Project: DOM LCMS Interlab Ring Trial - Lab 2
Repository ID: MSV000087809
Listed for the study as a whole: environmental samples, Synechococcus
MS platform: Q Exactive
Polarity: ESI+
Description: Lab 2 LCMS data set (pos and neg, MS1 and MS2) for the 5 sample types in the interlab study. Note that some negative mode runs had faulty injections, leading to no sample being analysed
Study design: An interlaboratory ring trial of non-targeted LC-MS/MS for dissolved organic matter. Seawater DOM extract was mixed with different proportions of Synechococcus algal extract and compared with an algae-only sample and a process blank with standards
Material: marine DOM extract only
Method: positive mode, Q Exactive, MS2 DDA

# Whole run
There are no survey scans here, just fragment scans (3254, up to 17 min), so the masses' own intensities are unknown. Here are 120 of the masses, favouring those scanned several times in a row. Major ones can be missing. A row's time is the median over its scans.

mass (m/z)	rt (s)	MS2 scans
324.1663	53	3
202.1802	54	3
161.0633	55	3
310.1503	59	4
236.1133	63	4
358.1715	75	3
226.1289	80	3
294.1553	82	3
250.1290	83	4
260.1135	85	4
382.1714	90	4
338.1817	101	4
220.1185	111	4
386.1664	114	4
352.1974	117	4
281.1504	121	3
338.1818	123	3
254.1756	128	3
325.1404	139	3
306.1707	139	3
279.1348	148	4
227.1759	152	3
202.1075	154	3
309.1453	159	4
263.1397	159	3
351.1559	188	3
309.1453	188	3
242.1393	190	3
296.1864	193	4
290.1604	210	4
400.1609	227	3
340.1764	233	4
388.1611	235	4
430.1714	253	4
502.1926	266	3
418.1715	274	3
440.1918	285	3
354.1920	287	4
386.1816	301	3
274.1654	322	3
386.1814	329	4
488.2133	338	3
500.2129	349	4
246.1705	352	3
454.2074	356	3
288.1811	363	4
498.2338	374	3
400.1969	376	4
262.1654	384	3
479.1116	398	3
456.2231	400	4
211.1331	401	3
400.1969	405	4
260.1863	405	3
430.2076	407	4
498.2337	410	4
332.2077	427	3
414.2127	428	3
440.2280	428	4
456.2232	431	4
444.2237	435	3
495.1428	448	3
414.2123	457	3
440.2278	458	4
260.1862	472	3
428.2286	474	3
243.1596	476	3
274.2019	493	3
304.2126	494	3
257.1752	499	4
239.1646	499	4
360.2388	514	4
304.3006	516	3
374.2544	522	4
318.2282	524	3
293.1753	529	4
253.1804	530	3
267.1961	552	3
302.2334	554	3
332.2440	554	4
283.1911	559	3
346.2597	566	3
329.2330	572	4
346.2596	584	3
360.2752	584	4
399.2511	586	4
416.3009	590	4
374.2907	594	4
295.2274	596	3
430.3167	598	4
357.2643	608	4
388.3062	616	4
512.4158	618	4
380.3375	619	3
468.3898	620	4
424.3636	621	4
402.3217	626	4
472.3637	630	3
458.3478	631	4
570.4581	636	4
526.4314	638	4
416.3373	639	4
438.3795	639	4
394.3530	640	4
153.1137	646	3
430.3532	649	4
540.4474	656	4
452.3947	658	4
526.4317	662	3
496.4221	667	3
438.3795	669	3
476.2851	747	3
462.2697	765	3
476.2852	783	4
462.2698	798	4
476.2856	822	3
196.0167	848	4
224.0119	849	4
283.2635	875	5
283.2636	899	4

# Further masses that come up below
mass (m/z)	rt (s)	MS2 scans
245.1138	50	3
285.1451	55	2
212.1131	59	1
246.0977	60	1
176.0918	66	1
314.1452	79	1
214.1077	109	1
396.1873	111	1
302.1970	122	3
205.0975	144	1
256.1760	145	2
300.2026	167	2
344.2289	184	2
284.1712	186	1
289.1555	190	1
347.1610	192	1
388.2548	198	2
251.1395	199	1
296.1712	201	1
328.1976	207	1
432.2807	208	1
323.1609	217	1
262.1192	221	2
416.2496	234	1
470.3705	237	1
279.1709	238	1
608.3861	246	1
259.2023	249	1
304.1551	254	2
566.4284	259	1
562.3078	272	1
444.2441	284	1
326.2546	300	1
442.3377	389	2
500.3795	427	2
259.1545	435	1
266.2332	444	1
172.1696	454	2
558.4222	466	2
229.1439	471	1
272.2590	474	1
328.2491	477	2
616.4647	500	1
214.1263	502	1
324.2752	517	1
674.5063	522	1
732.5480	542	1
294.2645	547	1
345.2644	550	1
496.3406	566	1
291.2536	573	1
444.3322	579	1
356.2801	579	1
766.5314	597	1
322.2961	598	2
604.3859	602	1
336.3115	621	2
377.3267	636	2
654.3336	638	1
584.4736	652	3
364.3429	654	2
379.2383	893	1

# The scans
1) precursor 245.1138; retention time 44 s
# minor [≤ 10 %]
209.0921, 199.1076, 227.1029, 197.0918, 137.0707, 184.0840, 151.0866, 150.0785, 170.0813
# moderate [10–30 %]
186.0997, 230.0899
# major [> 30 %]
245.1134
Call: [M+H]+ of C10H16N2O5, probably Palythine, COC1=C(NCC(=O)O)CC(O)(CO)CC1=N. Class: Carboxylic acids and derivatives.
Candidates for C10H16N2O5 [M+H]+, with the chance of each: Palythine, COC1=C(NCC(=O)O)CC(O)(CO)CC1=N, p=0.79 | something else, p=0.21
Peaks: 245.1134 = precursor | 230.0899 = C9H14N2O5+• | 227.1029 = C10H15N2O4+ (H2O lost) | 209.0921 = C10H13N2O3+ (2 H2O lost) | 199.1076 = C9H15N2O3+ (CH2O2 lost) | 197.0918 = C9H13N2O3+ (CH4O2 lost) | 170.0813 = C8H12NO3+ (*C1=C(OC)C(=N)CC(O)(CO)C1) | 151.0866 = C8H11N2O+ (C2H6O4 lost) | 137.0707 = C7H9N2O+

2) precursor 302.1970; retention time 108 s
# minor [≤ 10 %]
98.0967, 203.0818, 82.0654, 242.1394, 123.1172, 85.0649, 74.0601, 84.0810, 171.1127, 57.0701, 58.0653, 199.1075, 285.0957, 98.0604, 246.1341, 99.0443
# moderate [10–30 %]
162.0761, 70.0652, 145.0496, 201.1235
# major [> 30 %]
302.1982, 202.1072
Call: Tentatively CC1(C)CC(O)CC(C)(C)N1CCOC(=O)CCC(=O)O (C15H27NO5, [M+H]+).
Candidates for C15H27NO5 [M+H]+, with the chance of each: CC1(C)CC(O)CC(C)(C)N1CCOC(=O)CCC(=O)O, p=0.69 | something else, p=0.31
Peaks: 302.1982 = precursor | 242.1394 = C12H20NO4+ (C3H8O lost) | 202.1072 = C9H16NO4+ | 162.0761 = C6H12NO4+ | 145.0496 = C6H9O4+ | 123.1172 = C9H15+ | 98.0967 = C6H12N+ | 85.0649 = C5H9O+ | 84.0810 = C5H10N+ | 82.0654 = C5H8N+ | 74.0601 = C3H8NO+ | 70.0652 = C4H8N+

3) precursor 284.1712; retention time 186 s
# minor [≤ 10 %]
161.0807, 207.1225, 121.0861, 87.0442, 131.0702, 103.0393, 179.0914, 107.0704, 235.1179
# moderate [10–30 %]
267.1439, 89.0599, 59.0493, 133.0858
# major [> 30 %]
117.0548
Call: Tentatively COC(=O)COCCOCCOCCOCCO (C11H22O7, [M+NH4]+). Class: Carboxylic acids and derivatives.
Candidates for C11H22O7 [M+NH4]+, with the chance of each: COC(=O)COCCOCCOCCOCCO, p=0.69 | something else, p=0.31
Peaks: 267.1439 = C11H23O7+ (NH3 lost) | 133.0858 = C6H13O3+ | 117.0548 = C5H9O3+ | 89.0599 = C4H9O2+ | 59.0493 = C3H7O+

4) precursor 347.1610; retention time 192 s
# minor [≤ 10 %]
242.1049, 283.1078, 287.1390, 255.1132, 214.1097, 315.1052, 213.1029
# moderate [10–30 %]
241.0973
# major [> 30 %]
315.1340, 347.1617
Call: [M+H]+ of C18H22N2O5; a weak lead is COc1cc(-c2nc3c(n2O)C(=O)CC(C)(C)C3)cc(OC)c1OC or something close to it.
Peaks: 347.1617 = precursor | 315.1340 = C17H19N2O4+ (CH4O lost) | 283.1078 = C16H15N2O3+ | 241.0973 = C14H13N2O2+

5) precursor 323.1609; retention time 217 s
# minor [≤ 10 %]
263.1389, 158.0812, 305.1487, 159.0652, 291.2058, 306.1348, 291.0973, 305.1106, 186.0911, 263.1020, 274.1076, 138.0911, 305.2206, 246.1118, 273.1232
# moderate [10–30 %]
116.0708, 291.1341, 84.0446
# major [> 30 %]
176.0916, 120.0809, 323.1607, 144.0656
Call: [M+H]+ of C16H22N2O5; probably COC(=O)CCC(NC(=O)C(N)Cc1ccccc1)C(=O)OC or a near isomer. Class: Carboxylic acids and derivatives.
Peaks: 323.1607 = precursor | 305.1487 = C16H21N2O4+ (H2O lost) | 291.1341 = C15H19N2O4+ (CH4O lost) | 263.1389 = C14H19N2O3+ (C2H4O2 lost) | 176.0916 = C7H14NO4+ | 159.0652 = C7H11O4+ | 158.0812 = C7H12NO3+ | 144.0656 = C6H10NO3+ | 120.0809 = C8H10N+ | 116.0708 = C5H10NO2+ | 84.0446 = C4H6NO+

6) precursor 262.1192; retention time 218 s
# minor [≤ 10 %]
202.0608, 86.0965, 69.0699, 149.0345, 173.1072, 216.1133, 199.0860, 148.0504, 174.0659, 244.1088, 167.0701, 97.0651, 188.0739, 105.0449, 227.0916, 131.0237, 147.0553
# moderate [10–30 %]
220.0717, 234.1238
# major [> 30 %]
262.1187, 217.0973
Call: Putatively Imazapyr (C13H15N3O3, [M+H]+): CC(C)C1(C)N=C(c2ncccc2C(=O)O)NC1=O.
Peaks: 262.1187 = precursor | 244.1088 = C13H14N3O2+ (H2O lost) | 234.1238 = C12H16N3O2+ (CO lost) | 220.0717 = C10H10N3O3+ (C3H6 lost) | 217.0973 = C12H13N2O2+ (CH3NO lost) | 216.1133 = C12H14N3O+ (CH2O2 lost) | 202.0608 = C10H8N3O2+ (C3H8O lost) | 199.0860 = C12H11N2O+ (CH5NO2 lost) | 174.0659 = C9H8N3O+ (C4H8O2 lost) | 173.1072 = C11H13N2+ (C2H3NO3 lost) | 149.0345 = C7H5N2O2+ | 148.0504 = C7H6N3O+ | 147.0553 = C8H7N2O+ | 105.0449 = C6H5N2+ | 97.0651 = C6H9O+ | 86.0965 = C5H12N+ | 69.0699 = C5H9+

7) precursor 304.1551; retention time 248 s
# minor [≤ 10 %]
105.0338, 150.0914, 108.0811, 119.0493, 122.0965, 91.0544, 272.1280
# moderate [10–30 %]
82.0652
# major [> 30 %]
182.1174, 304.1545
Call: Putatively Cocaine (C17H21NO4, [M+H]+): O(C)C(=O)C1C(OC(=O)c2ccccc2)CC2CCC1N2C. (Benzenoids / Benzene and substituted derivatives).
Peaks: 304.1545 = precursor | 272.1280 = C16H18NO3+ (CH4O lost) | 182.1174 = C10H16NO2+ (*C1CC2CCC(C1C(=O)OC)N2C) | 150.0914 = C9H12NO+ | 122.0965 = C8H12N+ | 119.0493 = C8H7O+ | 108.0811 = C7H10N+ | 105.0338 = C7H5O+ benzoyl | 91.0544 = C7H7+ | 82.0652 = C5H8N+

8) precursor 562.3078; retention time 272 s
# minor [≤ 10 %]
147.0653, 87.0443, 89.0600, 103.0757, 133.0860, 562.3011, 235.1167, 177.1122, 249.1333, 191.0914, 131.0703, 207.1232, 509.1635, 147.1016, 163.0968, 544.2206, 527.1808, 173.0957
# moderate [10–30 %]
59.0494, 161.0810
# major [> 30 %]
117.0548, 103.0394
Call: Tentatively COC(=O)COCCOCCOCCOCCOCCOCCOCCOCCOCCOCC(=O)O (C23H44O14, [M+NH4]+). Class: Carboxylic acids and derivatives.
Candidates for C23H44O14 [M+NH4]+, with the chance of each: COC(=O)COCCOCCOCCOCCOCCOCCOCCOCCOCCOCC(=O)O, p=0.62 | something else, p=0.38
Peaks: 562.3011 = precursor | 161.0810 = C7H13O4+ | 147.0653 = C6H11O4+ | 133.0860 = C6H13O3+ | 117.0548 = C5H9O3+ | 103.0757 = C5H11O2+ | 103.0394 = C4H7O3+ | 89.0600 = C4H9O2+ | 87.0443 = C4H7O2+ | 59.0494 = C3H7O+

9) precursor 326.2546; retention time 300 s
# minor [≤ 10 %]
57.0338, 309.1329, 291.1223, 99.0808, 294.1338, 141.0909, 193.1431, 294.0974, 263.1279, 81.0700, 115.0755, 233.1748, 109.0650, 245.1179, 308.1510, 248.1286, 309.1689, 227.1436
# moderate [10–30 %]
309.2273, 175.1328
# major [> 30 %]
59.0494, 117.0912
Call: [M+NH4]+ of C15H32O6; probably PPG (5), CC(O)COC(C)COC(C)COC(C)COC(C)CO or a near isomer. Class: Organooxygen compounds.
Candidates for C15H32O6 [M+NH4]+, with the chance of each: PPG (5), CC(O)COC(C)COC(C)COC(C)COC(C)CO, p=0.42 | OCCCOCCCOCCCOCCCOCCCO, p=0.07 | CC(O)COC(C)COCC(C)OCC(C)OCC(C)O, p=0.05 | CC(O)COCC(C)OC(C)COCC(C)OC(C)CO, p=0.04 | something else, p=0.42
Peaks: 309.2273 = C15H33O6+ (NH3 lost) | 175.1328 = C9H19O3+ | 117.0912 = C6H13O2+ | 59.0494 = C3H7O+ | 57.0338 = C3H5O+

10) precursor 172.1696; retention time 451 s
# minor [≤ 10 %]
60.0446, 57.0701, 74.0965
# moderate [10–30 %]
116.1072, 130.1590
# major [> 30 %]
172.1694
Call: [M+H]+ of C10H21NO, probably N,N-Dibutylacetamide, CCCCN(CCCC)C(C)=O.
Candidates for C10H21NO [M+H]+, with the chance of each: N,N-Dibutylacetamide, CCCCN(CCCC)C(C)=O, p=0.71 | something else, p=0.29
Peaks: 172.1694 = precursor | 130.1590 = C8H20N+ (C2H2O lost) | 116.1072 = C6H14NO+ (*N(CCCC)C(C)=O) | 74.0965 = C4H12N+ (C6H10O lost) | 60.0446 = C2H6NO+ | 57.0701 = C4H9+ (*CCCC)

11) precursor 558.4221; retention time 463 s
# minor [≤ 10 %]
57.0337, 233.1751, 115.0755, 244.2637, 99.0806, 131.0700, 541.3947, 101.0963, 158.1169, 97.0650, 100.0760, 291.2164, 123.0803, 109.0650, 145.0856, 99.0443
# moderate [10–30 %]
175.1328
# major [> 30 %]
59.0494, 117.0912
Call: PPG (9), CC(O)COC(C)COC(C)COC(C)COC(C)COC(C)COC(C)COC(C)COC(C)CO; C27H56O10, [M+NH4]+. No standard was run. Class: Organooxygen compounds.
Candidates for C27H56O10 [M+NH4]+, with the chance of each: PPG (9), CC(O)COC(C)COC(C)COC(C)COC(C)COC(C)COC(C)COC(C)COC(C)CO, p=0.97 | something else, p=0.03
Peaks: 233.1751 = C12H25O4+ | 175.1328 = C9H19O3+ | 117.0912 = C6H13O2+ | 59.0494 = C3H7O+ | 57.0337 = C3H5O+

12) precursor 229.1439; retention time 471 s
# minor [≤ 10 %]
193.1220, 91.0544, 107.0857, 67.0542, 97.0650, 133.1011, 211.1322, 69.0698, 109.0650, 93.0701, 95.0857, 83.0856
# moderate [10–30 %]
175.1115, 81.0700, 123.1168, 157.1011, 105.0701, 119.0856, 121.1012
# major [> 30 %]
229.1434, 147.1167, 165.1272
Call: FA 12:2;O2, C12H20O4, [M+H]+ (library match). (fatty acid).
Peaks: 229.1434 = precursor | 193.1220 = C12H17O2+ (2 H2O lost) | 175.1115 = C12H15O+ (3 H2O lost) | 165.1272 = C11H17O+ (CH2O2 + H2O lost) | 157.1011 = C12H13+ | 147.1167 = C11H15+ | 133.1011 = C10H13+ | 123.1168 = C9H15+ | 121.1012 = C9H13+ | 119.0856 = C9H11+ | 109.0650 = C7H9O+ | 107.0857 = C8H11+ | 105.0701 = C8H9+ | 97.0650 = C6H9O+ | 95.0857 = C7H11+ | 93.0701 = C7H9+ | 91.0544 = C7H7+ | 83.0856 = C6H11+ | 81.0700 = C6H9+ | 69.0698 = C5H9+ | 67.0542 = C5H7+

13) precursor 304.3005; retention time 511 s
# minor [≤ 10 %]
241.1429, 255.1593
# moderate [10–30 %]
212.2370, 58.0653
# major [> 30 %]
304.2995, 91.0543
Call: [M]+ of C21H38N: Benzododecinium, CCCCCCCCCCCC[N+](C)(C)Cc1ccccc1, or an isomer much like it. Class: Benzene and substituted derivatives.
Peaks: 304.2995 = precursor | 212.2370 = C14H30N+ (C7H8 lost) | 91.0543 = C7H7+ | 58.0653 = C3H8N+

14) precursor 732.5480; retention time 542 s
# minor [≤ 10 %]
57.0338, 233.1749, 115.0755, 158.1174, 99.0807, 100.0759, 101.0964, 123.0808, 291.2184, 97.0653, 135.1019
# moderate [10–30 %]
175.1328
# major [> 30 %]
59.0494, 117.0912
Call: PPG (12), CC(O)COC(C)COC(C)COC(C)COC(C)COC(C)COC(C)COC(C)COC(C)COC(C)COC(C)COC(C)CO; C36H74O13, [M+NH4]+. No standard was run. Class: Organooxygen compounds.
Candidates for C36H74O13 [M+NH4]+, with the chance of each: PPG (12), CC(O)COC(C)COC(C)COC(C)COC(C)COC(C)COC(C)COC(C)COC(C)COC(C)COC(C)COC(C)CO, p=0.95 | something else, p=0.05
Peaks: 233.1749 = C12H25O4+ | 175.1328 = C9H19O3+ | 117.0912 = C6H13O2+ | 115.0755 = C6H11O2+ | 59.0494 = C3H7O+ | 57.0338 = C3H5O+

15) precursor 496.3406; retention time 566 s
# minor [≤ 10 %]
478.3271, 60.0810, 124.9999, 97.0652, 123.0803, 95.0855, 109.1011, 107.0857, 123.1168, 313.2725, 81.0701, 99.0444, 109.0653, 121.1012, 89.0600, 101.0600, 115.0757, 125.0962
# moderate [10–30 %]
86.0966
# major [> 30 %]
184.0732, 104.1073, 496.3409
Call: [M+H]+ of LPC 16:0, C24H50NO7P (rule-based lipid annotation).
Peaks: 496.3409 = precursor | 184.0732 = C5H15NO4P+ | 124.9999 = C2H6O4P+ | 104.1073 = C5H14NO+ | 97.0652 = C6H9O+ | 86.0966 = C5H12N+ | 60.0810 = C3H10N+

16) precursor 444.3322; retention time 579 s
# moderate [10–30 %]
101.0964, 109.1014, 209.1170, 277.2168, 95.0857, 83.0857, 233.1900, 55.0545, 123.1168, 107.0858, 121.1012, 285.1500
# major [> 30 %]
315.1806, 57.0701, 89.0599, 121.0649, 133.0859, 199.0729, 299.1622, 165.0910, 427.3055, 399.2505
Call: Tentatively CC(C)(C)CC(C)(C)c1ccc(OCCOCCOCCOCCOCCO)cc1 (C24H42O6, [M+NH4]+).
Candidates for C24H42O6 [M+NH4]+, with the chance of each: CC(C)(C)CC(C)(C)c1ccc(OCCOCCOCCOCCOCCO)cc1, p=0.53 | something else, p=0.47
Peaks: 427.3055 = C24H43O6+ (NH3 lost) | 315.1806 = C16H27O6+ | 233.1900 = C16H25O+ | 209.1170 = C12H17O3+ | 165.0910 = C10H13O2+ | 123.1168 = C9H15+ | 121.1012 = C9H13+ | 121.0649 = C8H9O+ | 109.1014 = C8H13+ | 107.0858 = C8H11+ | 101.0964 = C6H13O+ | 95.0857 = C7H11+ | 83.0857 = C6H11+ | 57.0701 = C4H9+ | 55.0545 = C4H7+

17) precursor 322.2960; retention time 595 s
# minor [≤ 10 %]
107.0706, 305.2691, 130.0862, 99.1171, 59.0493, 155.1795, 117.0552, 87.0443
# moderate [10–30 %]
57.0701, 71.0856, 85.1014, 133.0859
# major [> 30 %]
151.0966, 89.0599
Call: [M+NH4]+ of C17H36O4; probably 2-[2-(2-undecoxyethoxy)ethoxy]ethanol, CCCCCCCCCCCOCCOCCOCCO or a near isomer. Class: Organooxygen compounds.
Peaks: 305.2691 = C17H37O4+ (NH3 lost) | 151.0966 = C6H15O4+ | 107.0706 = C4H11O3+ | 85.1014 = C6H13+ | 71.0856 = C5H11+ | 57.0701 = C4H9+

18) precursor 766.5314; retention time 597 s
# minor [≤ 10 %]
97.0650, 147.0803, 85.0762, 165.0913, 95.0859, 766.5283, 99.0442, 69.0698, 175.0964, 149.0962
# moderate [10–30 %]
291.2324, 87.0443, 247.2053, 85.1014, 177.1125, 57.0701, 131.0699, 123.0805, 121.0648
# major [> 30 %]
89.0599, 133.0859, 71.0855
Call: [M+NH4]+ of C39H72O13; a weak lead is CCCCCCCCCc1ccc(OCCOCCOCCOCCOCCOCCOCCOCCOCCOCCOCCOCCO)cc1 or something close to it.
Candidates for C39H72O13 [M+NH4]+, with the chance of each: CCCCCCCCCc1ccc(OCCOCCOCCOCCOCCOCCOCCOCCOCCOCCOCCOCCO)cc1, p=0.33 | CCCCCCC(C)(C)c1ccc(OCCOCCOCCOCCOCCOCCOCCOCCOCCOCCOCCOCCO)cc1, p=0.04 | something else, p=0.63
Peaks: 766.5283 = precursor | 291.2324 = C19H31O2+ | 247.2053 = C17H27O+ | 177.1125 = C8H17O4+ | 175.0964 = C8H15O4+ | 165.0913 = C10H13O2+ | 149.0962 = C10H13O+ | 147.0803 = C10H11O+ | 133.0859 = C6H13O3+ | 131.0699 = C6H11O3+ | 121.0648 = C8H9O+ | 99.0442 = C5H7O2+ | 97.0650 = C6H9O+ | 95.0859 = C7H11+ | 89.0599 = C4H9O2+ | 87.0443 = C4H7O2+ | 85.1014 = C6H13+ | 71.0855 = C5H11+ | 69.0698 = C5H9+ | 57.0701 = C4H9+

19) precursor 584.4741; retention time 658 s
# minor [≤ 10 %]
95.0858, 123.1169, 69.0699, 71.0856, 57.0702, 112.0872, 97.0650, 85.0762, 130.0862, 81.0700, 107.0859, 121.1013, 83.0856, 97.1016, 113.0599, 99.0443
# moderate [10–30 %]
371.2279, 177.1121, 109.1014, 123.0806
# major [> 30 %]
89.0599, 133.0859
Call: [M+NH4]+ of C30H62O9; a weak lead is CCCCCCCCCCCCCCOCCOCCOCCOCCOCCOCCOCCOCCO or something close to it.
Peaks: 371.2279 = C16H35O9+ | 177.1121 = C8H17O4+ | 133.0859 = C6H13O3+ | 123.1169 = C9H15+ | 121.1013 = C9H13+ | 113.0599 = C6H9O2+ | 109.1014 = C8H13+ | 107.0859 = C8H11+ | 99.0443 = C5H7O2+ | 97.1016 = C7H13+ | 97.0650 = C6H9O+ | 95.0858 = C7H11+ | 89.0599 = C4H9O2+ | 83.0856 = C6H11+ | 81.0700 = C6H9+ | 71.0856 = C5H11+ | 69.0699 = C5H9+ | 57.0702 = C4H9+

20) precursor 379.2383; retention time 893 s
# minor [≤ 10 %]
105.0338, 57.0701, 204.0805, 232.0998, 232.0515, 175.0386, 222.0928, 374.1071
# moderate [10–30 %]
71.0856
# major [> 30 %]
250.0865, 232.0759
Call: Octocrylene, CCCCC(CC)COC(=O)C(C#N)=C(c1ccccc1)c1ccccc1; C24H27NO2, [M+NH4]+. No standard was run. Class: Benzene and substituted derivatives.
Candidates for C24H27NO2 [M+NH4]+, with the chance of each: Octocrylene, CCCCC(CC)COC(=O)C(C#N)=C(c1ccccc1)c1ccccc1, p=0.96 | something else, p=0.04
Peaks: 250.0865 = C16H12NO2+ (*OC(=O)C(C#N)=C(c1ccccc1)c1ccccc1) | 105.0338 = C7H5O+ | 71.0856 = C5H11+ | 57.0701 = C4H9+ (*CCCC)

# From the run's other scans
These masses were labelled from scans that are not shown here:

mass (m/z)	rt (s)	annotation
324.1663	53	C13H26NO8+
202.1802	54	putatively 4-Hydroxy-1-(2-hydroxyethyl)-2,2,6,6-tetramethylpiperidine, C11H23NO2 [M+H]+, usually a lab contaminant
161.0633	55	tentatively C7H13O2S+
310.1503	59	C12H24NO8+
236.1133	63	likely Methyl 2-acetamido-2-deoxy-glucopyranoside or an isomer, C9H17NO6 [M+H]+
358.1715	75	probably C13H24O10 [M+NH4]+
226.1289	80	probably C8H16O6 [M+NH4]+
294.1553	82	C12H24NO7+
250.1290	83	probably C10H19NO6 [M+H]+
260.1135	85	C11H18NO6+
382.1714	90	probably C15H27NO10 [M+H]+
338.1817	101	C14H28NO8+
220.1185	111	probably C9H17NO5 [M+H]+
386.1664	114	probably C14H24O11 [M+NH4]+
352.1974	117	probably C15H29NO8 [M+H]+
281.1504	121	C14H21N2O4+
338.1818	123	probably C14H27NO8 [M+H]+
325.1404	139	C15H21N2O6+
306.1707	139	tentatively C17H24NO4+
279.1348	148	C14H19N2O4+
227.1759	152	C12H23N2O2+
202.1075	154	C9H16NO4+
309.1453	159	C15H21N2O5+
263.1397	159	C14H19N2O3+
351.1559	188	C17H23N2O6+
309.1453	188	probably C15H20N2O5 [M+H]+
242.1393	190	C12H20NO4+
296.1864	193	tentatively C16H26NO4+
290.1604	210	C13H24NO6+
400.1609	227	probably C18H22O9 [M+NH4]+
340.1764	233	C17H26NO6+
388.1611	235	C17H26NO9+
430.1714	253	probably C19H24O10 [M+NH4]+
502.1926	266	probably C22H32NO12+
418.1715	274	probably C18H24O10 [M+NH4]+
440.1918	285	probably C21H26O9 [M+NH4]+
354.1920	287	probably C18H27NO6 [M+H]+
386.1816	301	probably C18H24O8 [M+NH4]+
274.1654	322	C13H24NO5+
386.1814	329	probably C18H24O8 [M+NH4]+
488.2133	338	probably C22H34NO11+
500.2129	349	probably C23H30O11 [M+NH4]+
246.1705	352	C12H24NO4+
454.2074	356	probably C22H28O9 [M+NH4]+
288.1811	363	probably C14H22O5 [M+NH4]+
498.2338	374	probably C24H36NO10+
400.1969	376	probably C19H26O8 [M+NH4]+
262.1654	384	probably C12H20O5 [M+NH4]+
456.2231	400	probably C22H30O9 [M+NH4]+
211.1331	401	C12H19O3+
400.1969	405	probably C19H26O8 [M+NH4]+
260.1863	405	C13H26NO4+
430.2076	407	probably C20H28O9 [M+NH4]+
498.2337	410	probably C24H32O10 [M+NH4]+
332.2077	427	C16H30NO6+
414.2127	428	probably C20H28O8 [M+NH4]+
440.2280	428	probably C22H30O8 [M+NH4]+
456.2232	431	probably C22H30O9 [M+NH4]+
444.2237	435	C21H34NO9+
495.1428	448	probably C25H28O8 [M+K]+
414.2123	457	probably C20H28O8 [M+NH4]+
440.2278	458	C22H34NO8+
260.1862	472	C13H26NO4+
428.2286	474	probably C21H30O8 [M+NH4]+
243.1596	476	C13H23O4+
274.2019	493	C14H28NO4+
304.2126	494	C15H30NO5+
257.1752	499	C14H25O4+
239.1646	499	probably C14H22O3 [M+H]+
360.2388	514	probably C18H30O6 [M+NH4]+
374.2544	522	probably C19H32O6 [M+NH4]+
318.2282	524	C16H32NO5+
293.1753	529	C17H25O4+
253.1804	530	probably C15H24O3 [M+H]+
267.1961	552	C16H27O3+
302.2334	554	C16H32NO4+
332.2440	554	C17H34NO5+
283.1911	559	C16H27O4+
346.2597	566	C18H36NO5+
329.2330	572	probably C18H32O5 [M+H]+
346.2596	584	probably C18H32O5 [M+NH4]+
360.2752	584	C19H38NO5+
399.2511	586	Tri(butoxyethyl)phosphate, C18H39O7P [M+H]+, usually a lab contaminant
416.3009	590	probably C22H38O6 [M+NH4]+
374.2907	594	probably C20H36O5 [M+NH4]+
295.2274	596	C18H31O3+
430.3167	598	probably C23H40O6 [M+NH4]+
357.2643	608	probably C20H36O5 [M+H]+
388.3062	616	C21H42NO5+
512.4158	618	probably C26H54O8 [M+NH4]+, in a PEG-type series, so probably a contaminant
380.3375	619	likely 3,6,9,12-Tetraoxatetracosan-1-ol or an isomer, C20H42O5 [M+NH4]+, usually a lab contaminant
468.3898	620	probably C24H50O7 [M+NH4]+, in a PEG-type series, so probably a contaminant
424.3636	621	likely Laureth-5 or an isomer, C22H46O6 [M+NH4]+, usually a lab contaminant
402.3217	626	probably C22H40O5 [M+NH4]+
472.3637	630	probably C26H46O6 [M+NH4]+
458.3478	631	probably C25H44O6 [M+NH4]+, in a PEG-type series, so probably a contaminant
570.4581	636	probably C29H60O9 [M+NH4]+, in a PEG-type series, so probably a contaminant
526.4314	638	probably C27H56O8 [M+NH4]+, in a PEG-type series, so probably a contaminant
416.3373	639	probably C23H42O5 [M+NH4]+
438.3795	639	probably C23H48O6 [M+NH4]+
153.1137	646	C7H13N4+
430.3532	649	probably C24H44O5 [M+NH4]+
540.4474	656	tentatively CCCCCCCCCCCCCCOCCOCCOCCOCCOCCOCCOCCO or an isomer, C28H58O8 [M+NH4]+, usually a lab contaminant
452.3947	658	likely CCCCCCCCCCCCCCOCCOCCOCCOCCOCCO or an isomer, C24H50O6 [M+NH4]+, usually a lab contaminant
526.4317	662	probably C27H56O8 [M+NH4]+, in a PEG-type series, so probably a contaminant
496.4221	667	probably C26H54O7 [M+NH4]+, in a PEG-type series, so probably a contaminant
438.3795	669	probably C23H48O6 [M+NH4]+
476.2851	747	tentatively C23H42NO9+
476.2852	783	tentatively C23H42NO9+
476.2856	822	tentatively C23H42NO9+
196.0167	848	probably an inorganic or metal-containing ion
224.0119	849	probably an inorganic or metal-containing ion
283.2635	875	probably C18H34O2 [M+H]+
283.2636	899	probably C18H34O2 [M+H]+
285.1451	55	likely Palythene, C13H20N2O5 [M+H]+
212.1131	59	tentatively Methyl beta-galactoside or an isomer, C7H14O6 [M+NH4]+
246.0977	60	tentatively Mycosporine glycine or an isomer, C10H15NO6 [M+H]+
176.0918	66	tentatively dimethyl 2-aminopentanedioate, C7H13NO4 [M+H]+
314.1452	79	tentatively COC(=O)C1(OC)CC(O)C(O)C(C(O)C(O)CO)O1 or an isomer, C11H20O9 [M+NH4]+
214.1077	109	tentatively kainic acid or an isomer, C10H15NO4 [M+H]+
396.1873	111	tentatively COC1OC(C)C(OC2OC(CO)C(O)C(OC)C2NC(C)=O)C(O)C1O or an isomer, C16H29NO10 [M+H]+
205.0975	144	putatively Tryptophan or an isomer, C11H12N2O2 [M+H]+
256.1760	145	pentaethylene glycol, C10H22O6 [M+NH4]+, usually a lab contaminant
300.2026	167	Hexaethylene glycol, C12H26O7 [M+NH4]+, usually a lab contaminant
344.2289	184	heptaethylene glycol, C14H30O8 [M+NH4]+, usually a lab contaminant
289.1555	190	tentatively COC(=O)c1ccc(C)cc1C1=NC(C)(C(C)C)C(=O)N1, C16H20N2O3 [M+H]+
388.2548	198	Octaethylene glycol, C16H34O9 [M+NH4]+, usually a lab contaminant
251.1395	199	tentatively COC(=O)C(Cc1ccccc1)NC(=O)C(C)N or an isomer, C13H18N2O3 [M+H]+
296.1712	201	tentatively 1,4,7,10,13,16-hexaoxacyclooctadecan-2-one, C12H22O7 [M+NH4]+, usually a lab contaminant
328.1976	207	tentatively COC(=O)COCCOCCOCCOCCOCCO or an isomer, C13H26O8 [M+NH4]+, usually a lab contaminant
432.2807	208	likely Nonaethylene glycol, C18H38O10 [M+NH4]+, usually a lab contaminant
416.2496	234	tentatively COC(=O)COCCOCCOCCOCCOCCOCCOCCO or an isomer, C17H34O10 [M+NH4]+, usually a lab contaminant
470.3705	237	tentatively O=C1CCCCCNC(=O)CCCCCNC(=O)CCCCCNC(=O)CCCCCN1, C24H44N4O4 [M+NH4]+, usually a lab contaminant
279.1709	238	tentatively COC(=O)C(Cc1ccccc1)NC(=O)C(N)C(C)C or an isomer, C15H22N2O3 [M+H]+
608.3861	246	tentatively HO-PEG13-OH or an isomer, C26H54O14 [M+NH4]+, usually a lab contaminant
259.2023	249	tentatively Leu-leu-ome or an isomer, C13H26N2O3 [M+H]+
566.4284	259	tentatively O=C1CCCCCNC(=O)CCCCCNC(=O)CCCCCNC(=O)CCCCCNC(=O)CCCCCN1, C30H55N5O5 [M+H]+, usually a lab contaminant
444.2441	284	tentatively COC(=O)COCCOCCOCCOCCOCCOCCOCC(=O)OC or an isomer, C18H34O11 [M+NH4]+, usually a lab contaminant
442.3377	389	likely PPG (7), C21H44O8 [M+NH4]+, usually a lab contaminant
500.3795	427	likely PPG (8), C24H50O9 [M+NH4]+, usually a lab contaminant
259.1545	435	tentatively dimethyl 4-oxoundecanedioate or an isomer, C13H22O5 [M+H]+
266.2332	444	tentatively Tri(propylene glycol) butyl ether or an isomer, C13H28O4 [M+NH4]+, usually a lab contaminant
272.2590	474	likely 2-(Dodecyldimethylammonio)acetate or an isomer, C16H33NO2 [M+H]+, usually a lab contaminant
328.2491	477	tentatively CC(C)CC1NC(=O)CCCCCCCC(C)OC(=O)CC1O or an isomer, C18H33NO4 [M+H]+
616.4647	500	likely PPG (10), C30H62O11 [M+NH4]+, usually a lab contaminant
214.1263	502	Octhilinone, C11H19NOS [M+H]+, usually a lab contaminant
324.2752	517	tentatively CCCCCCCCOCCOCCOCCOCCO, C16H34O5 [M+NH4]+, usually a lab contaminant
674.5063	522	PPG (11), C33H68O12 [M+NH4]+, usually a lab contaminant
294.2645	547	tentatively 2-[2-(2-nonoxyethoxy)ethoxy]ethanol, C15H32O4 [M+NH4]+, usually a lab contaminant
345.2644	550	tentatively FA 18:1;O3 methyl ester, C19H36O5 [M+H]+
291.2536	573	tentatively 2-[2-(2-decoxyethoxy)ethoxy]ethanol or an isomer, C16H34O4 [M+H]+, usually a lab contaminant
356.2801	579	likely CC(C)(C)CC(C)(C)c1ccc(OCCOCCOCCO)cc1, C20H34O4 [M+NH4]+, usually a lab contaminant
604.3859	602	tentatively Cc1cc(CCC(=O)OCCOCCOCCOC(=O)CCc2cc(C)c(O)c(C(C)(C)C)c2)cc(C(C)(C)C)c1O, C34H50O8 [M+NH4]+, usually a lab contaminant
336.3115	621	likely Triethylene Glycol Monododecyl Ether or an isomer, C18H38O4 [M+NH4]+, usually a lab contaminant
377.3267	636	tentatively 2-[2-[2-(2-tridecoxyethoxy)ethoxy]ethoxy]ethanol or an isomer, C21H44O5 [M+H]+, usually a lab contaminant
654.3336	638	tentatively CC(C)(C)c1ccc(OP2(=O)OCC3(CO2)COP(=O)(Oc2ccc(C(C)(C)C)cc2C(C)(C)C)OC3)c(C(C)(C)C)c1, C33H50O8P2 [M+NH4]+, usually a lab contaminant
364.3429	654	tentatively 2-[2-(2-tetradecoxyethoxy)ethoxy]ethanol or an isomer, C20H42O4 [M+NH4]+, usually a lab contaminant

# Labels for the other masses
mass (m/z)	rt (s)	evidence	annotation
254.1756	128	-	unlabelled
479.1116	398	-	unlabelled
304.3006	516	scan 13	Benzododecinium or an isomer, C21H38N [M]+, usually a lab contaminant
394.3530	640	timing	probably [M+NH4]+ of the molecule that gives 377.3267 (C21H44O5), usually a lab contaminant
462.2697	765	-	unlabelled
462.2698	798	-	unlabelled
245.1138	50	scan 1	likely Palythine, C10H16N2O5 [M+H]+
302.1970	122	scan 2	tentatively CC1(C)CC(O)CC(C)(C)N1CCOC(=O)CCC(=O)O, C15H27NO5 [M+H]+, usually a lab contaminant
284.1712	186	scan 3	tentatively COC(=O)COCCOCCOCCOCCO, C11H22O7 [M+NH4]+, usually a lab contaminant
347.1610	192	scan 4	tentatively COc1cc(-c2nc3c(n2O)C(=O)CC(C)(C)C3)cc(OC)c1OC or an isomer, C18H22N2O5 [M+H]+
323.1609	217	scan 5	likely COC(=O)CCC(NC(=O)C(N)Cc1ccccc1)C(=O)OC or an isomer, C16H22N2O5 [M+H]+
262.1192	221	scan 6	putatively Imazapyr, C13H15N3O3 [M+H]+
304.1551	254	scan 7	putatively Cocaine, C17H21NO4 [M+H]+
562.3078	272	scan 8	tentatively COC(=O)COCCOCCOCCOCCOCCOCCOCCOCCOCCOCC(=O)O, C23H44O14 [M+NH4]+, usually a lab contaminant
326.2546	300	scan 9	likely PPG (5) or an isomer, C15H32O6 [M+NH4]+, usually a lab contaminant
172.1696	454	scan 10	likely N,N-Dibutylacetamide, C10H21NO [M+H]+, usually a lab contaminant
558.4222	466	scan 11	PPG (9), C27H56O10 [M+NH4]+, usually a lab contaminant
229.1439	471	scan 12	putatively FA 12:2;O2, C12H20O4 [M+H]+
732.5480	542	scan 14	PPG (12), C36H74O13 [M+NH4]+, usually a lab contaminant
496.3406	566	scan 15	LPC 16:0, C24H50NO7P [M+H]+
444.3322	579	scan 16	tentatively CC(C)(C)CC(C)(C)c1ccc(OCCOCCOCCOCCOCCO)cc1, C24H42O6 [M+NH4]+, usually a lab contaminant
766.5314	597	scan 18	tentatively CCCCCCCCCc1ccc(OCCOCCOCCOCCOCCOCCOCCOCCOCCOCCOCCOCCO)cc1 or an isomer, C39H72O13 [M+NH4]+, usually a lab contaminant
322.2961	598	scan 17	likely 2-[2-(2-undecoxyethoxy)ethoxy]ethanol or an isomer, C17H36O4 [M+NH4]+, usually a lab contaminant
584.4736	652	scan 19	tentatively CCCCCCCCCCCCCCOCCOCCOCCOCCOCCOCCOCCOCCO or an isomer, C30H62O9 [M+NH4]+, usually a lab contaminant
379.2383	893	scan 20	Octocrylene, C24H27NO2 [M+NH4]+, usually a lab contaminant

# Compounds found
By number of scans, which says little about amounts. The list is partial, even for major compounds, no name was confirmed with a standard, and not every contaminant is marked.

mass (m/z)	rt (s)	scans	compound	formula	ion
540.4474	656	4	tentatively CCCCCCCCCCCCCCOCCOCCOCCOCCOCCOCCOCCO or an isomer, usually a lab contaminant	C28H58O8	[M+NH4]+
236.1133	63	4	likely Methyl 2-acetamido-2-deoxy-glucopyranoside or an isomer	C9H17NO6	[M+H]+
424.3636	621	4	likely Laureth-5 or an isomer, usually a lab contaminant	C22H46O6	[M+NH4]+
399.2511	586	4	Tri(butoxyethyl)phosphate, usually a lab contaminant	C18H39O7P	[M+H]+
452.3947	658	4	likely CCCCCCCCCCCCCCOCCOCCOCCOCCOCCO or an isomer, usually a lab contaminant	C24H50O6	[M+NH4]+
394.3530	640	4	tentatively 2-[2-[2-(2-tridecoxyethoxy)ethoxy]ethoxy]ethanol or an isomer, usually a lab contaminant	C21H44O5	probably [M+NH4]+
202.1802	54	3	putatively 4-Hydroxy-1-(2-hydroxyethyl)-2,2,6,6-tetramethylpiperidine, usually a lab contaminant	C11H23NO2	[M+H]+
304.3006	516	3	Benzododecinium or an isomer, usually a lab contaminant	C21H38N	[M]+
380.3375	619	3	likely 3,6,9,12-Tetraoxatetracosan-1-ol or an isomer, usually a lab contaminant	C20H42O5	[M+NH4]+
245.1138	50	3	likely Palythine	C10H16N2O5	[M+H]+
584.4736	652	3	tentatively CCCCCCCCCCCCCCOCCOCCOCCOCCOCCOCCOCCOCCO or an isomer, usually a lab contaminant	C30H62O9	[M+NH4]+
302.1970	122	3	tentatively CC1(C)CC(O)CC(C)(C)N1CCOC(=O)CCC(=O)O, usually a lab contaminant	C15H27NO5	[M+H]+
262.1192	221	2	putatively Imazapyr	C13H15N3O3	[M+H]+
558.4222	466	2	PPG (9), usually a lab contaminant	C27H56O10	[M+NH4]+
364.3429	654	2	tentatively 2-[2-(2-tetradecoxyethoxy)ethoxy]ethanol or an isomer, usually a lab contaminant	C20H42O4	[M+NH4]+
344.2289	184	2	heptaethylene glycol, usually a lab contaminant	C14H30O8	[M+NH4]+
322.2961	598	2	likely 2-[2-(2-undecoxyethoxy)ethoxy]ethanol or an isomer, usually a lab contaminant	C17H36O4	[M+NH4]+
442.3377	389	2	likely PPG (7), usually a lab contaminant	C21H44O8	[M+NH4]+
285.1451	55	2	likely Palythene	C13H20N2O5	[M+H]+
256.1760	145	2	pentaethylene glycol, usually a lab contaminant	C10H22O6	[M+NH4]+
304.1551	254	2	putatively Cocaine	C17H21NO4	[M+H]+
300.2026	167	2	Hexaethylene glycol, usually a lab contaminant	C12H26O7	[M+NH4]+
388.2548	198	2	Octaethylene glycol, usually a lab contaminant	C16H34O9	[M+NH4]+
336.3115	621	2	likely Triethylene Glycol Monododecyl Ether or an isomer, usually a lab contaminant	C18H38O4	[M+NH4]+
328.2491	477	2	tentatively CC(C)CC1NC(=O)CCCCCCCC(C)OC(=O)CC1O or an isomer	C18H33NO4	[M+H]+
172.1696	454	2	likely N,N-Dibutylacetamide, usually a lab contaminant	C10H21NO	[M+H]+
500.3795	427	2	likely PPG (8), usually a lab contaminant	C24H50O9	[M+NH4]+
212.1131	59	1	tentatively Methyl beta-galactoside or an isomer	C7H14O6	[M+NH4]+
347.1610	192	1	tentatively COc1cc(-c2nc3c(n2O)C(=O)CC(C)(C)C3)cc(OC)c1OC or an isomer	C18H22N2O5	[M+H]+
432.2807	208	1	likely Nonaethylene glycol, usually a lab contaminant	C18H38O10	[M+NH4]+
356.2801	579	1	likely CC(C)(C)CC(C)(C)c1ccc(OCCOCCOCCO)cc1, usually a lab contaminant	C20H34O4	[M+NH4]+
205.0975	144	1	putatively Tryptophan or an isomer	C11H12N2O2	[M+H]+
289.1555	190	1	tentatively COC(=O)c1ccc(C)cc1C1=NC(C)(C(C)C)C(=O)N1	C16H20N2O3	[M+H]+
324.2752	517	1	tentatively CCCCCCCCOCCOCCOCCOCCO, usually a lab contaminant	C16H34O5	[M+NH4]+
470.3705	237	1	tentatively O=C1CCCCCNC(=O)CCCCCNC(=O)CCCCCNC(=O)CCCCCN1, usually a lab contaminant	C24H44N4O4	[M+NH4]+
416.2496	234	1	tentatively COC(=O)COCCOCCOCCOCCOCCOCCOCCO or an isomer, usually a lab contaminant	C17H34O10	[M+NH4]+
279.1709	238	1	tentatively COC(=O)C(Cc1ccccc1)NC(=O)C(N)C(C)C or an isomer	C15H22N2O3	[M+H]+
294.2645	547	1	tentatively 2-[2-(2-nonoxyethoxy)ethoxy]ethanol, usually a lab contaminant	C15H32O4	[M+NH4]+
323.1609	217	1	likely COC(=O)CCC(NC(=O)C(N)Cc1ccccc1)C(=O)OC or an isomer	C16H22N2O5	[M+H]+
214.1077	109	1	tentatively kainic acid or an isomer	C10H15NO4	[M+H]+
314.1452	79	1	tentatively COC(=O)C1(OC)CC(O)C(O)C(C(O)C(O)CO)O1 or an isomer	C11H20O9	[M+NH4]+
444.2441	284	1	tentatively COC(=O)COCCOCCOCCOCCOCCOCCOCC(=O)OC or an isomer, usually a lab contaminant	C18H34O11	[M+NH4]+
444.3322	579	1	tentatively CC(C)(C)CC(C)(C)c1ccc(OCCOCCOCCOCCOCCO)cc1, usually a lab contaminant	C24H42O6	[M+NH4]+
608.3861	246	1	tentatively HO-PEG13-OH or an isomer, usually a lab contaminant	C26H54O14	[M+NH4]+
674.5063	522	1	PPG (11), usually a lab contaminant	C33H68O12	[M+NH4]+
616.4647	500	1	likely PPG (10), usually a lab contaminant	C30H62O11	[M+NH4]+
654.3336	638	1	tentatively CC(C)(C)c1ccc(OP2(=O)OCC3(CO2)COP(=O)(Oc2ccc(C(C)(C)C)cc2C(C)(C)C)OC3)c(C(C)(C)C)c1, usually a lab contaminant	C33H50O8P2	[M+NH4]+
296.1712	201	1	tentatively 1,4,7,10,13,16-hexaoxacyclooctadecan-2-one, usually a lab contaminant	C12H22O7	[M+NH4]+
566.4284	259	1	tentatively O=C1CCCCCNC(=O)CCCCCNC(=O)CCCCCNC(=O)CCCCCNC(=O)CCCCCN1, usually a lab contaminant	C30H55N5O5	[M+H]+
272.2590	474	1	likely 2-(Dodecyldimethylammonio)acetate or an isomer, usually a lab contaminant	C16H33NO2	[M+H]+
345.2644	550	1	tentatively FA 18:1;O3 methyl ester	C19H36O5	[M+H]+
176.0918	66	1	tentatively dimethyl 2-aminopentanedioate	C7H13NO4	[M+H]+
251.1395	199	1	tentatively COC(=O)C(Cc1ccccc1)NC(=O)C(C)N or an isomer	C13H18N2O3	[M+H]+
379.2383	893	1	Octocrylene, usually a lab contaminant	C24H27NO2	[M+NH4]+
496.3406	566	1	LPC 16:0	C24H50NO7P	[M+H]+
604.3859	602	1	tentatively Cc1cc(CCC(=O)OCCOCCOCCOC(=O)CCc2cc(C)c(O)c(C(C)(C)C)c2)cc(C(C)(C)C)c1O, usually a lab contaminant	C34H50O8	[M+NH4]+
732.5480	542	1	PPG (12), usually a lab contaminant	C36H74O13	[M+NH4]+
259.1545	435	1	tentatively dimethyl 4-oxoundecanedioate or an isomer	C13H22O5	[M+H]+
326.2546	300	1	likely PPG (5) or an isomer, usually a lab contaminant	C15H32O6	[M+NH4]+
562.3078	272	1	tentatively COC(=O)COCCOCCOCCOCCOCCOCCOCCOCCOCCOCC(=O)O, usually a lab contaminant	C23H44O14	[M+NH4]+
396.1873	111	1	tentatively COC1OC(C)C(OC2OC(CO)C(O)C(OC)C2NC(C)=O)C(O)C1O or an isomer	C16H29NO10	[M+H]+
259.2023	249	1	tentatively Leu-leu-ome or an isomer	C13H26N2O3	[M+H]+
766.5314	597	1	tentatively CCCCCCCCCc1ccc(OCCOCCOCCOCCOCCOCCOCCOCCOCCOCCOCCOCCO)cc1 or an isomer, usually a lab contaminant	C39H72O13	[M+NH4]+
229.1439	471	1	putatively FA 12:2;O2	C12H20O4	[M+H]+
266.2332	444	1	tentatively Tri(propylene glycol) butyl ether or an isomer, usually a lab contaminant	C13H28O4	[M+NH4]+
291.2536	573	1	tentatively 2-[2-(2-decoxyethoxy)ethoxy]ethanol or an isomer, usually a lab contaminant	C16H34O4	[M+H]+
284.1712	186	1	tentatively COC(=O)COCCOCCOCCOCCO, usually a lab contaminant	C11H22O7	[M+NH4]+
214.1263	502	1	Octhilinone, usually a lab contaminant	C11H19NOS	[M+H]+
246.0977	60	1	tentatively Mycosporine glycine or an isomer	C10H15NO6	[M+H]+
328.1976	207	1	tentatively COC(=O)COCCOCCOCCOCCOCCO or an isomer, usually a lab contaminant	C13H26O8	[M+NH4]+